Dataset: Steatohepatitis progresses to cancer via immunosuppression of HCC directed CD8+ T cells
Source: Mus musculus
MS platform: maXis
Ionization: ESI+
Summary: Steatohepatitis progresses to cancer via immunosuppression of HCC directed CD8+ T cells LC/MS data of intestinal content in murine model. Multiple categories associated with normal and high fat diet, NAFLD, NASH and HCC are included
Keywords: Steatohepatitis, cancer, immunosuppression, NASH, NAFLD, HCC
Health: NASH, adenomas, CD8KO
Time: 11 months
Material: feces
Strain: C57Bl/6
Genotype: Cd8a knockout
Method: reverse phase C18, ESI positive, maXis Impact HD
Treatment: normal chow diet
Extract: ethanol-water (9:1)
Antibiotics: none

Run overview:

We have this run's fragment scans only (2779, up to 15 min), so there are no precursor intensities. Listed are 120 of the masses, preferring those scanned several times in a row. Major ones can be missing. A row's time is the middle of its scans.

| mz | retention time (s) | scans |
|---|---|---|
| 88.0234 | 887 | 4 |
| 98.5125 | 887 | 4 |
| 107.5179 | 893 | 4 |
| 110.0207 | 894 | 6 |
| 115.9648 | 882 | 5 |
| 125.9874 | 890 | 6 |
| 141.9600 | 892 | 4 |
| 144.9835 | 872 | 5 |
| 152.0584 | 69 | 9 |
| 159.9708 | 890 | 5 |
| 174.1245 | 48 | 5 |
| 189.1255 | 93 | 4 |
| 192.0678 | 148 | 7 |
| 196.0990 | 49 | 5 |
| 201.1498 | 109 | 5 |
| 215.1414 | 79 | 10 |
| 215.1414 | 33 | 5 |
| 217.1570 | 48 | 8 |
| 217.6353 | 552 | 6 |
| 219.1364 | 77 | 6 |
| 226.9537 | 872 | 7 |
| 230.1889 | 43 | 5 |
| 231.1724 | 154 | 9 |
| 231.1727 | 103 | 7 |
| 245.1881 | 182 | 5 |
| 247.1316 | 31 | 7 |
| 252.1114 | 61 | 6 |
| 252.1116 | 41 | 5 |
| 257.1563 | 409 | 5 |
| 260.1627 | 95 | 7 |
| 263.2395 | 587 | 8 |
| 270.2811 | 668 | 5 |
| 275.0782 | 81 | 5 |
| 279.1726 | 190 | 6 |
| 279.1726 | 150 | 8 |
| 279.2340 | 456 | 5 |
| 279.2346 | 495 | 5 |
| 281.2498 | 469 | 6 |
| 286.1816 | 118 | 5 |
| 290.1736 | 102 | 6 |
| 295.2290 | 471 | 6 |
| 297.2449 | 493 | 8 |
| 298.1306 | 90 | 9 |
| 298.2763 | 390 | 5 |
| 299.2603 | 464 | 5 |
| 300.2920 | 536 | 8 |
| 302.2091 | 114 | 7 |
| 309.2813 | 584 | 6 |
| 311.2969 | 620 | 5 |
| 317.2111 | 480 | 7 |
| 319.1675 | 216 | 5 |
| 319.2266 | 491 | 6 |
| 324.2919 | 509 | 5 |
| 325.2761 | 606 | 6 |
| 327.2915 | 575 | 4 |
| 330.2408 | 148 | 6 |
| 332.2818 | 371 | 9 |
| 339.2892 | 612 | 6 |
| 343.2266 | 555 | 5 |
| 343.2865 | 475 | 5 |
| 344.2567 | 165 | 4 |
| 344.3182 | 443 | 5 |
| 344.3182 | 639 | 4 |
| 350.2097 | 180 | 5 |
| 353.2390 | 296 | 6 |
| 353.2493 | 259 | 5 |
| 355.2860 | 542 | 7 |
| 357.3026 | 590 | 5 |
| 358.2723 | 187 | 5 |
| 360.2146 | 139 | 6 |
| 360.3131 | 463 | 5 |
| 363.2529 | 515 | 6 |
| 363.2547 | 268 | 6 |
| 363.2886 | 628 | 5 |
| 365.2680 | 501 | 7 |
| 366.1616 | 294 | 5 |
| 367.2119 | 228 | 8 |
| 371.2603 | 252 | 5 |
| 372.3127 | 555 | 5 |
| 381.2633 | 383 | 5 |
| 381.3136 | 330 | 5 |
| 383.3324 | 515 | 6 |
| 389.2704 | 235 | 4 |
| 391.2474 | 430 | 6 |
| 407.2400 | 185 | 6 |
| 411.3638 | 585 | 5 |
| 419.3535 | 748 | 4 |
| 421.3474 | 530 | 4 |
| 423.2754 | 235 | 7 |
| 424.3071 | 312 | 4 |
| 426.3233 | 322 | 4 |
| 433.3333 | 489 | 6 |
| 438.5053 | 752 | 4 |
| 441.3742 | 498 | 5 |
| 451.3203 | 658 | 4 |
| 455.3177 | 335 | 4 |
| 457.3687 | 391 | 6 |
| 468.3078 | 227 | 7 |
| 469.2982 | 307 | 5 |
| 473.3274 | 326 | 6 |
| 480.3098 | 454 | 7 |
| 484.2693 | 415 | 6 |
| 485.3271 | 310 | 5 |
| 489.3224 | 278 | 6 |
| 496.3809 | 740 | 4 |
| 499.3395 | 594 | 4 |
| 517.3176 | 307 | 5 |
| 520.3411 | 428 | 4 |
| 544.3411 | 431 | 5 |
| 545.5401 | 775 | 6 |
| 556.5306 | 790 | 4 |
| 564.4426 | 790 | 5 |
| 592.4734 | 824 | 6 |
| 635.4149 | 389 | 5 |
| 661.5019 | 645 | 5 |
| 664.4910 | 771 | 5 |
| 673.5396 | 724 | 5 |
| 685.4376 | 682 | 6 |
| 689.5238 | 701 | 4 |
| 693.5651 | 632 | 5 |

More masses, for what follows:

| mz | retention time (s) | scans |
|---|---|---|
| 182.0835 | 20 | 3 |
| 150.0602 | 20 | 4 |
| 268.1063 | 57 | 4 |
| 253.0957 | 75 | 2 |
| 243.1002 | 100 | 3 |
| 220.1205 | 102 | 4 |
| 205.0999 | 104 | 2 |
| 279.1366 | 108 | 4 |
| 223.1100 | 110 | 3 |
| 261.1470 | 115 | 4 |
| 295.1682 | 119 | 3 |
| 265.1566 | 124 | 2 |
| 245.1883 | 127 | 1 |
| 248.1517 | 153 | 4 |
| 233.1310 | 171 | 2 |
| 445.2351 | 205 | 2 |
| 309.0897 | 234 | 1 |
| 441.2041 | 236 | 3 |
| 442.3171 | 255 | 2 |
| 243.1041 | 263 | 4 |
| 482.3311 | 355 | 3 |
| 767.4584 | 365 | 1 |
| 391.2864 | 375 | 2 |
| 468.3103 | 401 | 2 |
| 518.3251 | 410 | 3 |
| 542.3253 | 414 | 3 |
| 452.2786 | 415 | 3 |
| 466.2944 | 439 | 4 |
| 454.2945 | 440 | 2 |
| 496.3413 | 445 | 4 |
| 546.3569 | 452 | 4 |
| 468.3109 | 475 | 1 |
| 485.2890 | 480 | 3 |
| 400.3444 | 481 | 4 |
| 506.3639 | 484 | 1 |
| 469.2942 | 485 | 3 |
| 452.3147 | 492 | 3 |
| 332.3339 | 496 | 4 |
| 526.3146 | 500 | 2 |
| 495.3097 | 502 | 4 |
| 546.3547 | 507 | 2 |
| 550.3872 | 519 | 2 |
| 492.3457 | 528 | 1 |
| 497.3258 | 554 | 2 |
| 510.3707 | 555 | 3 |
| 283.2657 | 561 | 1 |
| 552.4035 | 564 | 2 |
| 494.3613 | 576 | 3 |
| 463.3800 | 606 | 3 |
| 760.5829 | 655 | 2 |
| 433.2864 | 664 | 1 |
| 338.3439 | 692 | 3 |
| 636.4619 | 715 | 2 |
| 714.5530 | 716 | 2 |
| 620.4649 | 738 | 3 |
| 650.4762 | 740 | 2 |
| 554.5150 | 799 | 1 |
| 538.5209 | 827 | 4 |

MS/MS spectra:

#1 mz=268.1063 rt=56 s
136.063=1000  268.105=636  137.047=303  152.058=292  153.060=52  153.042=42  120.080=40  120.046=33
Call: Likely Adenosine, Nc1ncnc2c1ncn2C1OC(CO)C(O)C1O (C10H13N5O4, [M+H]+). Confidence 0.80. Class: Purine nucleosides.
Peak assignments:
268.105 C10H14N5O4+ (precursor)
153.042 C5H5N4O2+ loss of C5H9NO2
152.058 C5H6N5O+ loss of C5H8O3
137.047 C5H5N4O+ loss of C5H9NO3
136.063 C5H6N5+ protonated adenine
120.080 C8H10N+ loss of C2H4N4O4
Ranked candidates for C10H13N5O4 [M+H]+:
Adenosine, Nc1ncnc2c1ncn2C1OC(CO)C(O)C1O, p=80%
none of these, p=20%

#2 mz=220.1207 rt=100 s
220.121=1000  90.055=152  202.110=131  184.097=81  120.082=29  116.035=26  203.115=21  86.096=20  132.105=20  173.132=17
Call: Likely pantothenic acid, CC(C)(CO)C(O)C(=O)NCCC(=O)O (C9H17NO5, [M+H]+). Confidence 0.89. Class: Organooxygen compounds.
Peak assignments:
220.121 C9H18NO5+ (precursor)
184.097 C9H14NO3+ loss of 2 H2O
120.082 C8H10N+
116.035 C4H6NO3+ (*C(=O)NCCC(=O)O)
90.055 C3H8NO2+ loss of C6H10O3
86.096 C5H12N+ loss of C4H6O5
Ranked candidates for C9H17NO5 [M+H]+:
pantothenic acid, CC(C)(CO)C(O)C(=O)NCCC(=O)O, p=89%
none of these, p=11%

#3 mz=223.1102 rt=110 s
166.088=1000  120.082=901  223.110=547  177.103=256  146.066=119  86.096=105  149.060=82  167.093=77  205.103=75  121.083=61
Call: Likely Glycyl-phenylalanine, NCC(=O)NC(Cc1ccccc1)C(=O)O or a close isomer (C11H14N2O3, [M+H]+). Confidence 0.89. Class: Carboxylic acids and derivatives.
Peak assignments:
223.110 C11H15N2O3+ (precursor)
177.103 C10H13N2O+ loss of CH2O2
166.088 C9H12NO2+ loss of C2H3NO
149.060 C9H9O2+ loss of C2H6N2O
120.082 C8H10N+ loss of C3H5NO3
86.096 C5H12N+ loss of C6H3NO3

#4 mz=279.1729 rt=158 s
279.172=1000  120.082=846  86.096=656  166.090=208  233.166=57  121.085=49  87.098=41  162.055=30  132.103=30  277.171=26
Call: Level 3: C15H22N2O3 | [M+H]+ | H-Leu-Phe-OH or isomer | NC(CC(C)C)C(=O)NC(Cc1ccccc1)C(=O)O The spectrum does not separate it from H-Phe-Leu-OH (CC(C)CC(NC(=O)C(N)Cc1ccccc1)C(=O)O). (Carboxylic acids and derivatives).
Peak assignments:
279.172 C15H23N2O3+ (precursor)
120.082 C8H10N+ loss of C7H13NO3
86.096 C5H12N+ loss of C10H11NO3

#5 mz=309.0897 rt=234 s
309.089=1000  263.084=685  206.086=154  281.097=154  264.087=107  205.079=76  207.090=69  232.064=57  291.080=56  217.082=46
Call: Likely Flazin, O=C(O)c1cc2c([nH]c3ccccc32)c(-c2ccc(CO)o2)n1 (C17H12N2O4, [M+H]+). Confidence 0.80. Class: Harmala alkaloids.
Peak assignments:
309.089 C17H13N2O4+ (precursor)
291.080 C17H11N2O3+ loss of H2O
263.084 C16H11N2O2+ loss of CH2O2
Ranked candidates for C17H12N2O4 [M+H]+:
Flazin, O=C(O)c1cc2c([nH]c3ccccc32)c(-c2ccc(CO)o2)n1, p=80%
none of these, p=20%

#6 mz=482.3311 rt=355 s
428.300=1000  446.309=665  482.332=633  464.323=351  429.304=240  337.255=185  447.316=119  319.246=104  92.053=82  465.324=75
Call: Tentatively CSCCNC(=O)CCC(C)C1CCC2C3C(O)CC4CC(O)CCC4(C)C3CC(O)C12C or a related isomer (C27H47NO4S, [M+H]+). Confidence 0.52. Class: Steroids and steroid derivatives.
Peak assignments:
482.332 C27H48NO4S+ (precursor)
464.323 C27H46NO3S+ loss of H2O
446.309 C27H44NO2S+ loss of 2 H2O
428.300 C27H42NOS+ loss of 3 H2O
337.255 C24H33O+
92.053 C3H10NS+
Ranked candidates for C27H47NO4S [M+H]+:
CSCCNC(=O)CCC(C)C1CCC2C3C(O)CC4CC(O)CCC4(C)C3CC(O)C12C, p=41%
CSCCNC(=O)CCC(C)C1CCC2C3C(O)C(O)C4CC(O)CCC4(C)C3CCC12C, p=12%
none of these, p=47%

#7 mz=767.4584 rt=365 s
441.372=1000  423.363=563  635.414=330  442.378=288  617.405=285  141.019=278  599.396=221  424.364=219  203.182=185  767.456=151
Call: Tentatively Soyasaponin IV, CC1(C)CC(O)C2(C)CCC3(C)C(=CCC4C5(C)CCC(OC6OC(C(=O)O)C(O)C(O)C6OC6OCC(O)C(O)C6O)C(C)(CO)C5CCC43C)C2C1 or a related isomer (C41H66O13, [M+H]+). Confidence 0.57.
Peak assignments:
767.456 C41H67O13+ (precursor)
635.414 C36H59O9+ loss of C5H8O4
617.405 C36H57O8+ loss of C5H10O5
599.396 C36H55O7+ loss of C5H12O6
441.372 C30H49O2+
423.363 C30H47O+
203.182 C15H23+
141.019 C6H5O4+
Ranked candidates for C41H66O13 [M+H]+:
Soyasaponin IV, CC1(C)CC(O)C2(C)CCC3(C)C(=CCC4C5(C)CCC(OC6OC(C(=O)O)C(O)C(O)C6OC6OCC(O)C(O)C6O)C(C)(CO)C5CCC43C)C2C1, p=16%
none of these, p=84%

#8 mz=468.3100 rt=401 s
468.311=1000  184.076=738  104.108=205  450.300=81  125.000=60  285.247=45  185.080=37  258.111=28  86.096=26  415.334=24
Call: Level 3: LPC 14:0 | C22H46NO7P | [M+H]+.
Peak assignments:
468.311 C22H47NO7P+ (precursor)
450.300 C22H45NO6P+ loss of H2O
125.000 C2H6O4P+
104.108 C5H14NO+

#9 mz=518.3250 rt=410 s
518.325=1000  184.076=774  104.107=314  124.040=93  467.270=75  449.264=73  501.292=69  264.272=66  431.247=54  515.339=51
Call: lysophosphatidylcholine; LPC 18:3; C26H48NO7P; [M+H]+.
Peak assignments:
518.325 C26H49NO7P+ (precursor)
264.272 C18H34N+
124.040 C6H6NO2+
104.107 C5H14NO+

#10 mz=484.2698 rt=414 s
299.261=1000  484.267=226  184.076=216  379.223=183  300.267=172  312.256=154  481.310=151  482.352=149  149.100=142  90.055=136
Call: Tentatively the lipid LPS 15:0 (C21H42NO9P, [M+H]+). Confidence 0.65.
Peak assignments:
484.267 C21H43NO9P+ (precursor)
312.256 C18H34NO3+ loss of C3H9O6P
299.261 C18H35O3+ loss of C3H8NO6P
90.055 C3H8NO2+

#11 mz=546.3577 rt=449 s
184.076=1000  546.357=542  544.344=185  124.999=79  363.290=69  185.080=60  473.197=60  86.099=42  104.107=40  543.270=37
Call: Fragments are those of a lysophosphatidylcholine. Mass fits LPC 20:3, C28H52NO7P, as [M+H]+.
Peak assignments:
546.357 C28H53NO7P+ (precursor)
363.290 C23H39O3+ loss of C5H14NO4P
124.999 C2H6O4P+

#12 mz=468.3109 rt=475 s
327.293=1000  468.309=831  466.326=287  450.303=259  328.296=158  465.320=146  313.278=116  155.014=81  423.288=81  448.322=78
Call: Fragments are those of a lysophosphatidylethanolamine. Mass fits LPE 17:0, C22H46NO7P, as [M+H]+.
Peak assignments:
468.309 C22H47NO7P+ (precursor)
450.303 C22H45NO6P+ loss of H2O
423.288 C21H44O6P+ loss of CH3NO
327.293 C20H39O3+ loss of C2H8NO4P
313.278 C19H37O3+ loss of C3H10NO4P

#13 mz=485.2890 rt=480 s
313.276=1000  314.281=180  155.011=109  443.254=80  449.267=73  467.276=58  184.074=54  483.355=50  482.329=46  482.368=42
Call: Likely the lipid LPG 16:0 (C22H45O9P, [M+H]+). Confidence 0.88.
Peak assignments:
467.276 C22H44O8P+ loss of H2O
449.267 C22H42O7P+ loss of 2 H2O
313.276 C19H37O3+ loss of C3H9O6P
155.011 C3H8O5P+

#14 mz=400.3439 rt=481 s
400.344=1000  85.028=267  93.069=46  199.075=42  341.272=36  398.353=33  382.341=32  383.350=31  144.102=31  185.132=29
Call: CAR 16:0, C23H45NO4, [M+H]+; acylcarnitine by its class-specific fragments.
Peak assignments:
400.344 C23H46NO4+ (precursor)
341.272 C20H37O4+ loss of C3H9N
144.102 C7H14NO2+
93.069 C7H9+
85.028 C4H5O2+

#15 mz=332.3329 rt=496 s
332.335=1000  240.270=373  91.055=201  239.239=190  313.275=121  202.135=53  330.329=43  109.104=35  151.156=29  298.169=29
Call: Tentatively Benzyl-dimethyl-tetradecylammonium, CCCCCCCCCCCCCC[N+](C)(C)Cc1ccccc1 or a related isomer (C23H42N, [M]+). Confidence 0.58. Class: Benzene and substituted derivatives.
Peak assignments:
332.335 C23H42N+ (precursor)
240.270 C16H34N+ loss of C7H8
91.055 C7H7+

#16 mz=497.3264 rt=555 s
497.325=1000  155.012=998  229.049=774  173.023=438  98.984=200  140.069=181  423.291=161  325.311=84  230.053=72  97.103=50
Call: Likely the lipid LPG O-18:1 (C24H49O8P, [M+H]+). Confidence 0.89.
Peak assignments:
497.325 C24H50O8P+ (precursor)
423.291 C21H44O6P+ loss of C3H6O2
325.311 C21H41O2+ loss of C3H9O6P
173.023 C3H10O6P+
155.012 C3H8O5P+
98.984 H4O4P+
97.103 C7H13+

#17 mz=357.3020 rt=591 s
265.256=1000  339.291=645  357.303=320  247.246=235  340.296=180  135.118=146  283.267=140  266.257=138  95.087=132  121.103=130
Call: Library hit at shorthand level: MG 18:1 | C21H40O4 | [M+H]+. The chain is known only by its carbons and double bonds. Belongs to monoacylglycerol.
Peak assignments:
357.303 C21H41O4+ (precursor)
339.291 C21H39O3+ loss of H2O
283.267 C18H35O2+ loss of C3H6O2
265.256 C18H33O+ loss of C3H8O3
135.118 C10H15+
121.103 C9H13+
95.087 C7H11+

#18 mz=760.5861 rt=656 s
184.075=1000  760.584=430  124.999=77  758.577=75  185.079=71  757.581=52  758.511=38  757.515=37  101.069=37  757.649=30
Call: PC 34:1, C42H82NO8P, [M+H]+; phosphatidylcholine by its class-specific fragments.
Peak assignments:
760.584 C42H83NO8P+ (precursor)
124.999 C2H6O4P+

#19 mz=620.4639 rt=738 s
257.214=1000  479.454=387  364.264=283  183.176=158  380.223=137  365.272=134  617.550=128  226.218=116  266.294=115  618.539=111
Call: Likely the lipid PE O-28:1 (C33H66NO7P, [M+H]+). Confidence 0.75.
Peak assignments:
380.223 C17H35NO6P+
364.264 C18H39NO4P+
257.214 C15H29O3+
226.218 C14H28NO+
183.176 C12H23O+

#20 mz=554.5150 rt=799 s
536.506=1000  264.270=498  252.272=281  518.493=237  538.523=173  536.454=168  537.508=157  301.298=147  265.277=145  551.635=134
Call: Likely the lipid Cer 34:1;O3 (C34H67NO4, [M+H]+). Confidence 0.75.
Peak assignments:
536.506 C34H66NO3+ loss of H2O
518.493 C34H64NO2+ loss of 2 H2O
264.270 C18H34N+

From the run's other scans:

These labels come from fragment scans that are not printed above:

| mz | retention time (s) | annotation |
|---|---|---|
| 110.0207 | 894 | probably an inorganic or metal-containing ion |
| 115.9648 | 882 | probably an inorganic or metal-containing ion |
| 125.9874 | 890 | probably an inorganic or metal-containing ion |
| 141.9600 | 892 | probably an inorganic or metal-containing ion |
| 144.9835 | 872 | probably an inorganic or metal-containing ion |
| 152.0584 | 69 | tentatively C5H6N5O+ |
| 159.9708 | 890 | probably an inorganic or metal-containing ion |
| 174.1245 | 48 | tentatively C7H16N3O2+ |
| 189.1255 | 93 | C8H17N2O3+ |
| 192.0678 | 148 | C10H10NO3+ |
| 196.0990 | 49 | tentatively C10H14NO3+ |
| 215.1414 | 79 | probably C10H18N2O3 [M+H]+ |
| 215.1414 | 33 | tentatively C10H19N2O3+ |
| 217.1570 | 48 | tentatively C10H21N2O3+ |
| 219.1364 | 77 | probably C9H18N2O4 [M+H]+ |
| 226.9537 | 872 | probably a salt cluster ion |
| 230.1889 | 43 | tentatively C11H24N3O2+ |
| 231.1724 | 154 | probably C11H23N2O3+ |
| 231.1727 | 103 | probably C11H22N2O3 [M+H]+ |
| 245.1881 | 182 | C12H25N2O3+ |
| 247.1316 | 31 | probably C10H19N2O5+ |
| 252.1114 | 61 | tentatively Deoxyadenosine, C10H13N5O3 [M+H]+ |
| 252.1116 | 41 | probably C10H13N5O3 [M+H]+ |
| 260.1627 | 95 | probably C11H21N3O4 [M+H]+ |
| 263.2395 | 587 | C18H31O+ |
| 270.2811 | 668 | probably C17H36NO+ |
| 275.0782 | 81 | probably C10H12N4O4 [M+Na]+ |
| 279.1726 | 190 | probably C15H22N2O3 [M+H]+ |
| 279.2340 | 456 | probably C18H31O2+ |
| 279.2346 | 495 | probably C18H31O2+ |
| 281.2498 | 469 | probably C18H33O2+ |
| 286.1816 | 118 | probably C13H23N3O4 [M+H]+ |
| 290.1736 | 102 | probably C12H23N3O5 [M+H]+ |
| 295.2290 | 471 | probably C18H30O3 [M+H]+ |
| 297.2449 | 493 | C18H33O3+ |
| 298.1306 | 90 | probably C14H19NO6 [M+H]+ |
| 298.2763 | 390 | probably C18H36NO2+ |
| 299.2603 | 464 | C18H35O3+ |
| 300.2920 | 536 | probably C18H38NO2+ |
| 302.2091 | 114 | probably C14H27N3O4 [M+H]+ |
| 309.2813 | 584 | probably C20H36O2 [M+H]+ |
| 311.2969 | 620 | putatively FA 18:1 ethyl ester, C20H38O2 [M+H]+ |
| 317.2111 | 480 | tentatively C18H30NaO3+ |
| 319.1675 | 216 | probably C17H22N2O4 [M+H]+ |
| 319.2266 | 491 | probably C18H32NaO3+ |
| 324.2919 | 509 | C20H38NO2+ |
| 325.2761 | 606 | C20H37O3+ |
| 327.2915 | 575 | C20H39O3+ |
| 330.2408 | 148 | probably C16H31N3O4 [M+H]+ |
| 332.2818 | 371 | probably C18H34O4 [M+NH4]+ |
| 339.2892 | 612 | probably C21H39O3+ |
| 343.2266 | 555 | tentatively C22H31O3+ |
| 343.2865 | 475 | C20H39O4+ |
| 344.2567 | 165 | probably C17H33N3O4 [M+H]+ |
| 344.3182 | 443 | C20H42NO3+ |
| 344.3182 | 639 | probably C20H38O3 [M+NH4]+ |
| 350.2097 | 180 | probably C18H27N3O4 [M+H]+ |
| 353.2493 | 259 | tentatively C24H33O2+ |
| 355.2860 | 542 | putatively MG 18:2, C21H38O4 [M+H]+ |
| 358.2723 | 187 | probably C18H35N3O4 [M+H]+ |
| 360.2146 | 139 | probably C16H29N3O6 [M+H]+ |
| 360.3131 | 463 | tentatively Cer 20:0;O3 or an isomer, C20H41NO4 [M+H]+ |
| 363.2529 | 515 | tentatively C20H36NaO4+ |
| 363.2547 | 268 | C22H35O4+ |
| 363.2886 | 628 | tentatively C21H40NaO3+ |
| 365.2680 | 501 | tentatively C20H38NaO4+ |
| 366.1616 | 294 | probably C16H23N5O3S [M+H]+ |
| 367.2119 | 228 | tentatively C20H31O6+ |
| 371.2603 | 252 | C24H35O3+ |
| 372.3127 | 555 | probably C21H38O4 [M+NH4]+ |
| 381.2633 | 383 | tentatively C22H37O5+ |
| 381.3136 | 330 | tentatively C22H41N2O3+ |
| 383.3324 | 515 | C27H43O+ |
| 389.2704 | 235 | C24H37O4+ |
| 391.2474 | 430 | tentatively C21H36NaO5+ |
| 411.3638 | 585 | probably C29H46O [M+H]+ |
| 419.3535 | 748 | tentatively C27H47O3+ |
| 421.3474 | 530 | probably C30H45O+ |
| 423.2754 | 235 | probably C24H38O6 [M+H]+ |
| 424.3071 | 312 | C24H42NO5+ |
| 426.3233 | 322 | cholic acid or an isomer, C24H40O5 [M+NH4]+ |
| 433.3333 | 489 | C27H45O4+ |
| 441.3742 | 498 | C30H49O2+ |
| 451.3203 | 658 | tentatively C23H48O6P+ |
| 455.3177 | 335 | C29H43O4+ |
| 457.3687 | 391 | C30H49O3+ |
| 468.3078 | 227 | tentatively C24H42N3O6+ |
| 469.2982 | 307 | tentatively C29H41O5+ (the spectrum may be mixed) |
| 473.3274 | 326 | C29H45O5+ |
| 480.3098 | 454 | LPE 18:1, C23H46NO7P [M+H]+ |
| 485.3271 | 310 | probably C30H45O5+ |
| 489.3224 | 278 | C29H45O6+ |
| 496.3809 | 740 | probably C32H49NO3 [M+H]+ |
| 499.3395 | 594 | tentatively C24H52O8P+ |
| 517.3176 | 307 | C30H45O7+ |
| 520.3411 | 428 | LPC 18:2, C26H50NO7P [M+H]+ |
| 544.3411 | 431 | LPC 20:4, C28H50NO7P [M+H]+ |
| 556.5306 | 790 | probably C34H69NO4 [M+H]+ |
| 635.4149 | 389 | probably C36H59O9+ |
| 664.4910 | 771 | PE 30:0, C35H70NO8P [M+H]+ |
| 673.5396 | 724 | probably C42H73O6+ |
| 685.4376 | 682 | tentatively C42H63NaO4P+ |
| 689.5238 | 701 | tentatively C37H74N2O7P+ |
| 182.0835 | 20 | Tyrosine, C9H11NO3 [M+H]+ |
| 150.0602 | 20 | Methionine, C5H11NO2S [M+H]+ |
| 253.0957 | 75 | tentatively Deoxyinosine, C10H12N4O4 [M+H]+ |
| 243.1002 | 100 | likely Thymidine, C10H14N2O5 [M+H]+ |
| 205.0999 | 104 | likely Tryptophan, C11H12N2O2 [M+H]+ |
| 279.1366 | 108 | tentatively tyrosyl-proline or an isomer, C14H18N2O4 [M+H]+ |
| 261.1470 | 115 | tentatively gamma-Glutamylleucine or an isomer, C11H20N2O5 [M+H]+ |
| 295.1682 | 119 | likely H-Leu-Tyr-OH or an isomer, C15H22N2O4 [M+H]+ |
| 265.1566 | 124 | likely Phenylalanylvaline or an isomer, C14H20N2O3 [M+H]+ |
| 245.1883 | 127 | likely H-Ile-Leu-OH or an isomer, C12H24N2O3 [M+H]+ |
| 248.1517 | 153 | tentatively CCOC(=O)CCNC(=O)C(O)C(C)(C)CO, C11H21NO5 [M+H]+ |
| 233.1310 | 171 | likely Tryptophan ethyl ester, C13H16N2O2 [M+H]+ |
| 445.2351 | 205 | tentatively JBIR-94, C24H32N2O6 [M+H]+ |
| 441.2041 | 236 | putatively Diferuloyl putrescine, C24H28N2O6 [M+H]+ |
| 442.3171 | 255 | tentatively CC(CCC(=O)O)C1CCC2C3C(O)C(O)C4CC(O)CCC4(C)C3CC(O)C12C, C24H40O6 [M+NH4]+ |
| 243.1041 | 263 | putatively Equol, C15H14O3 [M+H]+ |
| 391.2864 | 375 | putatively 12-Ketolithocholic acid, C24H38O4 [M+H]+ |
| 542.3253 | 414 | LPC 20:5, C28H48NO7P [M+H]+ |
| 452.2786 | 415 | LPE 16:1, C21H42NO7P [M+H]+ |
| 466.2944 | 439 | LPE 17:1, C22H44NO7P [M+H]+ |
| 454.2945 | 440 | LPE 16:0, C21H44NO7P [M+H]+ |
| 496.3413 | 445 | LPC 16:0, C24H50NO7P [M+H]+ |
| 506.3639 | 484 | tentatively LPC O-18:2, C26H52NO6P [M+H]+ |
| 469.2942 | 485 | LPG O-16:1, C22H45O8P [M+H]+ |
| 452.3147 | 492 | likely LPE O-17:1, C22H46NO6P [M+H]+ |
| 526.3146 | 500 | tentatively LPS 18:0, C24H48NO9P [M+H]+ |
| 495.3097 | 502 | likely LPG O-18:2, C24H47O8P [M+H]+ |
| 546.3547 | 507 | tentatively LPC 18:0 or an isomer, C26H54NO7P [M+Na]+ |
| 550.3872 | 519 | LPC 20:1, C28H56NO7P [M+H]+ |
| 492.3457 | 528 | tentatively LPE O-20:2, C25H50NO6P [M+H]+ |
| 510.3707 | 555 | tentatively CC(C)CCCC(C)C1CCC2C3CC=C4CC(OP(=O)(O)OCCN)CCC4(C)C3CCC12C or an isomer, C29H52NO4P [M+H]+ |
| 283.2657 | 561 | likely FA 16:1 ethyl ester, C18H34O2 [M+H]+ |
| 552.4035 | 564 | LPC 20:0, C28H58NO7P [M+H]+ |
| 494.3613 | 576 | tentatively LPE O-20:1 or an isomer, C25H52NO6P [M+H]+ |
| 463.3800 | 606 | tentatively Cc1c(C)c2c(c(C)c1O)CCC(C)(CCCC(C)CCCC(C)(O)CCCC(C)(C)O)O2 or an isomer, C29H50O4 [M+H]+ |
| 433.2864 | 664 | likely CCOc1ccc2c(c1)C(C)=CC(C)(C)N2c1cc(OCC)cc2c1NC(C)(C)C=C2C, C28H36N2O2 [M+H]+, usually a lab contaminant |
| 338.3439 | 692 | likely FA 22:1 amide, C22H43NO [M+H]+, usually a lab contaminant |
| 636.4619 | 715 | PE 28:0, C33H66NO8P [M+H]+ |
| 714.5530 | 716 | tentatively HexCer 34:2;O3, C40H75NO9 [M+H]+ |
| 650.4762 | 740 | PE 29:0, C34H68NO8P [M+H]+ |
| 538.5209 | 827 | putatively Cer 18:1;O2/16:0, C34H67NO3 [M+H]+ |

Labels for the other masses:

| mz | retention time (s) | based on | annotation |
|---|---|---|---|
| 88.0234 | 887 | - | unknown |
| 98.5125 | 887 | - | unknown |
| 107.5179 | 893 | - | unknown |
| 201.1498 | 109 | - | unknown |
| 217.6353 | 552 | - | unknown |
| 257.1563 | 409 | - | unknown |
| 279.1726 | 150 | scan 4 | tentatively H-Leu-Phe-OH or an isomer, C15H22N2O3 [M+H]+ |
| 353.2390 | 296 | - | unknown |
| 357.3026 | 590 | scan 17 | putatively MG 18:1, C21H40O4 [M+H]+ |
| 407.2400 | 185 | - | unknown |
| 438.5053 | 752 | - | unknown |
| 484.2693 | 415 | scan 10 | tentatively LPS 15:0, C21H42NO9P [M+H]+ |
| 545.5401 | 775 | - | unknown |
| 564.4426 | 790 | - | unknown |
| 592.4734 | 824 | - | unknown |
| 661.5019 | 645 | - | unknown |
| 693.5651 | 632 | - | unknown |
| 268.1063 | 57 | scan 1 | likely Adenosine, C10H13N5O4 [M+H]+ |
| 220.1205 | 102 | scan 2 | likely pantothenic acid, C9H17NO5 [M+H]+ |
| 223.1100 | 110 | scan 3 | likely Glycyl-phenylalanine or an isomer, C11H14N2O3 [M+H]+ |
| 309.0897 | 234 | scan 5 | likely Flazin, C17H12N2O4 [M+H]+ |
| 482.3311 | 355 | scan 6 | tentatively CSCCNC(=O)CCC(C)C1CCC2C3C(O)CC4CC(O)CCC4(C)C3CC(O)C12C or an isomer, C27H47NO4S [M+H]+ |
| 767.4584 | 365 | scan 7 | tentatively Soyasaponin IV or an isomer, C41H66O13 [M+H]+ |
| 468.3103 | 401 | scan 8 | LPC 14:0, C22H46NO7P [M+H]+ |
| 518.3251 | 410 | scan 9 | LPC 18:3, C26H48NO7P [M+H]+ |
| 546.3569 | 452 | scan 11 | LPC 20:3, C28H52NO7P [M+H]+ |
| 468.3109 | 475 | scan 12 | LPE 17:0, C22H46NO7P [M+H]+ |
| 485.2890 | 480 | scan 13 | likely LPG 16:0, C22H45O9P [M+H]+ |
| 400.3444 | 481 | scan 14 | CAR 16:0, C23H45NO4 [M+H]+ |
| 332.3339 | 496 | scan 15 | tentatively Benzyl-dimethyl-tetradecylammonium or an isomer, C23H42N [M]+, usually a lab contaminant |
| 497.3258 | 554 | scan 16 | likely LPG O-18:1, C24H49O8P [M+H]+ |
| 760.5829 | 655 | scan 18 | PC 34:1, C42H82NO8P [M+H]+ |
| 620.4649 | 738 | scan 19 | likely PE O-28:1, C33H66NO7P [M+H]+ |
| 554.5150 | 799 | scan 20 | likely Cer 34:1;O3, C34H67NO4 [M+H]+ |

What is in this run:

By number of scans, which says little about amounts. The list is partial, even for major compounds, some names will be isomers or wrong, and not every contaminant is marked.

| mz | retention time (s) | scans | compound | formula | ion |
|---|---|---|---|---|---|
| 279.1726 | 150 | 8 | tentatively H-Leu-Phe-OH or an isomer | C15H22N2O3 | [M+H]+ |
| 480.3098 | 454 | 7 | LPE 18:1 | C23H46NO7P | [M+H]+ |
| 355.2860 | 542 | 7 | putatively MG 18:2 | C21H38O4 | [M+H]+ |
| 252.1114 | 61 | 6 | tentatively Deoxyadenosine | C10H13N5O3 | [M+H]+ |
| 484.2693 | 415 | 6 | tentatively LPS 15:0 | C21H42NO9P | [M+H]+ |
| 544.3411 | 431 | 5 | LPC 20:4 | C28H50NO7P | [M+H]+ |
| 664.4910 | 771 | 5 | PE 30:0 | C35H70NO8P | [M+H]+ |
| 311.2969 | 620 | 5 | putatively FA 18:1 ethyl ester | C20H38O2 | [M+H]+ |
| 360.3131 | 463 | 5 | tentatively Cer 20:0;O3 or an isomer | C20H41NO4 | [M+H]+ |
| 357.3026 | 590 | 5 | putatively MG 18:1 | C21H40O4 | [M+H]+ |
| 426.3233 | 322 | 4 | cholic acid or an isomer | C24H40O5 | [M+NH4]+ |
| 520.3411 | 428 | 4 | LPC 18:2 | C26H50NO7P | [M+H]+ |
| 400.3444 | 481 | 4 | CAR 16:0 | C23H45NO4 | [M+H]+ |
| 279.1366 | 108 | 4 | tentatively tyrosyl-proline or an isomer | C14H18N2O4 | [M+H]+ |
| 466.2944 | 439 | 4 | LPE 17:1 | C22H44NO7P | [M+H]+ |
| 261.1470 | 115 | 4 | tentatively gamma-Glutamylleucine or an isomer | C11H20N2O5 | [M+H]+ |
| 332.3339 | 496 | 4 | tentatively Benzyl-dimethyl-tetradecylammonium or an isomer, usually a lab contaminant | C23H42N | [M]+ |
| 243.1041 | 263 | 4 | putatively Equol | C15H14O3 | [M+H]+ |
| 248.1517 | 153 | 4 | tentatively CCOC(=O)CCNC(=O)C(O)C(C)(C)CO | C11H21NO5 | [M+H]+ |
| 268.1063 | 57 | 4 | likely Adenosine | C10H13N5O4 | [M+H]+ |
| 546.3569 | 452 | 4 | LPC 20:3 | C28H52NO7P | [M+H]+ |
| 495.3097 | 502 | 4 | likely LPG O-18:2 | C24H47O8P | [M+H]+ |
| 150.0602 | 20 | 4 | Methionine | C5H11NO2S | [M+H]+ |
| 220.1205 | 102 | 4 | likely pantothenic acid | C9H17NO5 | [M+H]+ |
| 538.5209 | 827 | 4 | putatively Cer 18:1;O2/16:0 | C34H67NO3 | [M+H]+ |
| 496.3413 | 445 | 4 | LPC 16:0 | C24H50NO7P | [M+H]+ |
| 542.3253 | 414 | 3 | LPC 20:5 | C28H48NO7P | [M+H]+ |
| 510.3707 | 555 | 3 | tentatively CC(C)CCCC(C)C1CCC2C3CC=C4CC(OP(=O)(O)OCCN)CCC4(C)C3CCC12C or an isomer | C29H52NO4P | [M+H]+ |
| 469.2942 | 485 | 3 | LPG O-16:1 | C22H45O8P | [M+H]+ |
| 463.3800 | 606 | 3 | tentatively Cc1c(C)c2c(c(C)c1O)CCC(C)(CCCC(C)CCCC(C)(O)CCCC(C)(C)O)O2 or an isomer | C29H50O4 | [M+H]+ |
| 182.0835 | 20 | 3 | Tyrosine | C9H11NO3 | [M+H]+ |
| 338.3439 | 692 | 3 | likely FA 22:1 amide, usually a lab contaminant | C22H43NO | [M+H]+ |
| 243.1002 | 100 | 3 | likely Thymidine | C10H14N2O5 | [M+H]+ |
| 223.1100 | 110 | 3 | likely Glycyl-phenylalanine or an isomer | C11H14N2O3 | [M+H]+ |
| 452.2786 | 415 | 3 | LPE 16:1 | C21H42NO7P | [M+H]+ |
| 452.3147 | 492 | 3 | likely LPE O-17:1 | C22H46NO6P | [M+H]+ |
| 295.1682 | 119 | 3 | likely H-Leu-Tyr-OH or an isomer | C15H22N2O4 | [M+H]+ |
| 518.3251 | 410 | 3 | LPC 18:3 | C26H48NO7P | [M+H]+ |
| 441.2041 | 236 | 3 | putatively Diferuloyl putrescine | C24H28N2O6 | [M+H]+ |
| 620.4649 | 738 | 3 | likely PE O-28:1 | C33H66NO7P | [M+H]+ |
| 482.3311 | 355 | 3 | tentatively CSCCNC(=O)CCC(C)C1CCC2C3C(O)CC4CC(O)CCC4(C)C3CC(O)C12C or an isomer | C27H47NO4S | [M+H]+ |
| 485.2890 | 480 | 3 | likely LPG 16:0 | C22H45O9P | [M+H]+ |
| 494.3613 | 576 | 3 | tentatively LPE O-20:1 or an isomer | C25H52NO6P | [M+H]+ |
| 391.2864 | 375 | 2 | putatively 12-Ketolithocholic acid | C24H38O4 | [M+H]+ |
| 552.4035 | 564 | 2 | LPC 20:0 | C28H58NO7P | [M+H]+ |
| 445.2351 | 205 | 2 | tentatively JBIR-94 | C24H32N2O6 | [M+H]+ |
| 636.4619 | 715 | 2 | PE 28:0 | C33H66NO8P | [M+H]+ |
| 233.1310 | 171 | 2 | likely Tryptophan ethyl ester | C13H16N2O2 | [M+H]+ |
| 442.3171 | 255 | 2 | tentatively CC(CCC(=O)O)C1CCC2C3C(O)C(O)C4CC(O)CCC4(C)C3CC(O)C12C | C24H40O6 | [M+NH4]+ |
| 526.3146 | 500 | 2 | tentatively LPS 18:0 | C24H48NO9P | [M+H]+ |
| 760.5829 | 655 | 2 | PC 34:1 | C42H82NO8P | [M+H]+ |
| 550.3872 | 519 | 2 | LPC 20:1 | C28H56NO7P | [M+H]+ |
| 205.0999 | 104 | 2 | likely Tryptophan | C11H12N2O2 | [M+H]+ |
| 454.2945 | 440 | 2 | LPE 16:0 | C21H44NO7P | [M+H]+ |
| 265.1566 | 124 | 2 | likely Phenylalanylvaline or an isomer | C14H20N2O3 | [M+H]+ |
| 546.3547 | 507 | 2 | tentatively LPC 18:0 or an isomer | C26H54NO7P | [M+Na]+ |
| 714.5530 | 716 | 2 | tentatively HexCer 34:2;O3 | C40H75NO9 | [M+H]+ |
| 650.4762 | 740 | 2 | PE 29:0 | C34H68NO8P | [M+H]+ |
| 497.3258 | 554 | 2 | likely LPG O-18:1 | C24H49O8P | [M+H]+ |
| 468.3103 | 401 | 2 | LPC 14:0 | C22H46NO7P | [M+H]+ |
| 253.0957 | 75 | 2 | tentatively Deoxyinosine | C10H12N4O4 | [M+H]+ |
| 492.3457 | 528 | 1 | tentatively LPE O-20:2 | C25H50NO6P | [M+H]+ |
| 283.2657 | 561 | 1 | likely FA 16:1 ethyl ester | C18H34O2 | [M+H]+ |
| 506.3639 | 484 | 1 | tentatively LPC O-18:2 | C26H52NO6P | [M+H]+ |
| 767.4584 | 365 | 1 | tentatively Soyasaponin IV or an isomer | C41H66O13 | [M+H]+ |
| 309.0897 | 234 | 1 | likely Flazin | C17H12N2O4 | [M+H]+ |
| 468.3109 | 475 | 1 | LPE 17:0 | C22H46NO7P | [M+H]+ |
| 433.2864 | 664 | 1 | likely CCOc1ccc2c(c1)C(C)=CC(C)(C)N2c1cc(OCC)cc2c1NC(C)(C)C=C2C, usually a lab contaminant | C28H36N2O2 | [M+H]+ |
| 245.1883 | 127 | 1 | likely H-Ile-Leu-OH or an isomer | C12H24N2O3 | [M+H]+ |
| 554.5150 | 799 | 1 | likely Cer 34:1;O3 | C34H67NO4 | [M+H]+ |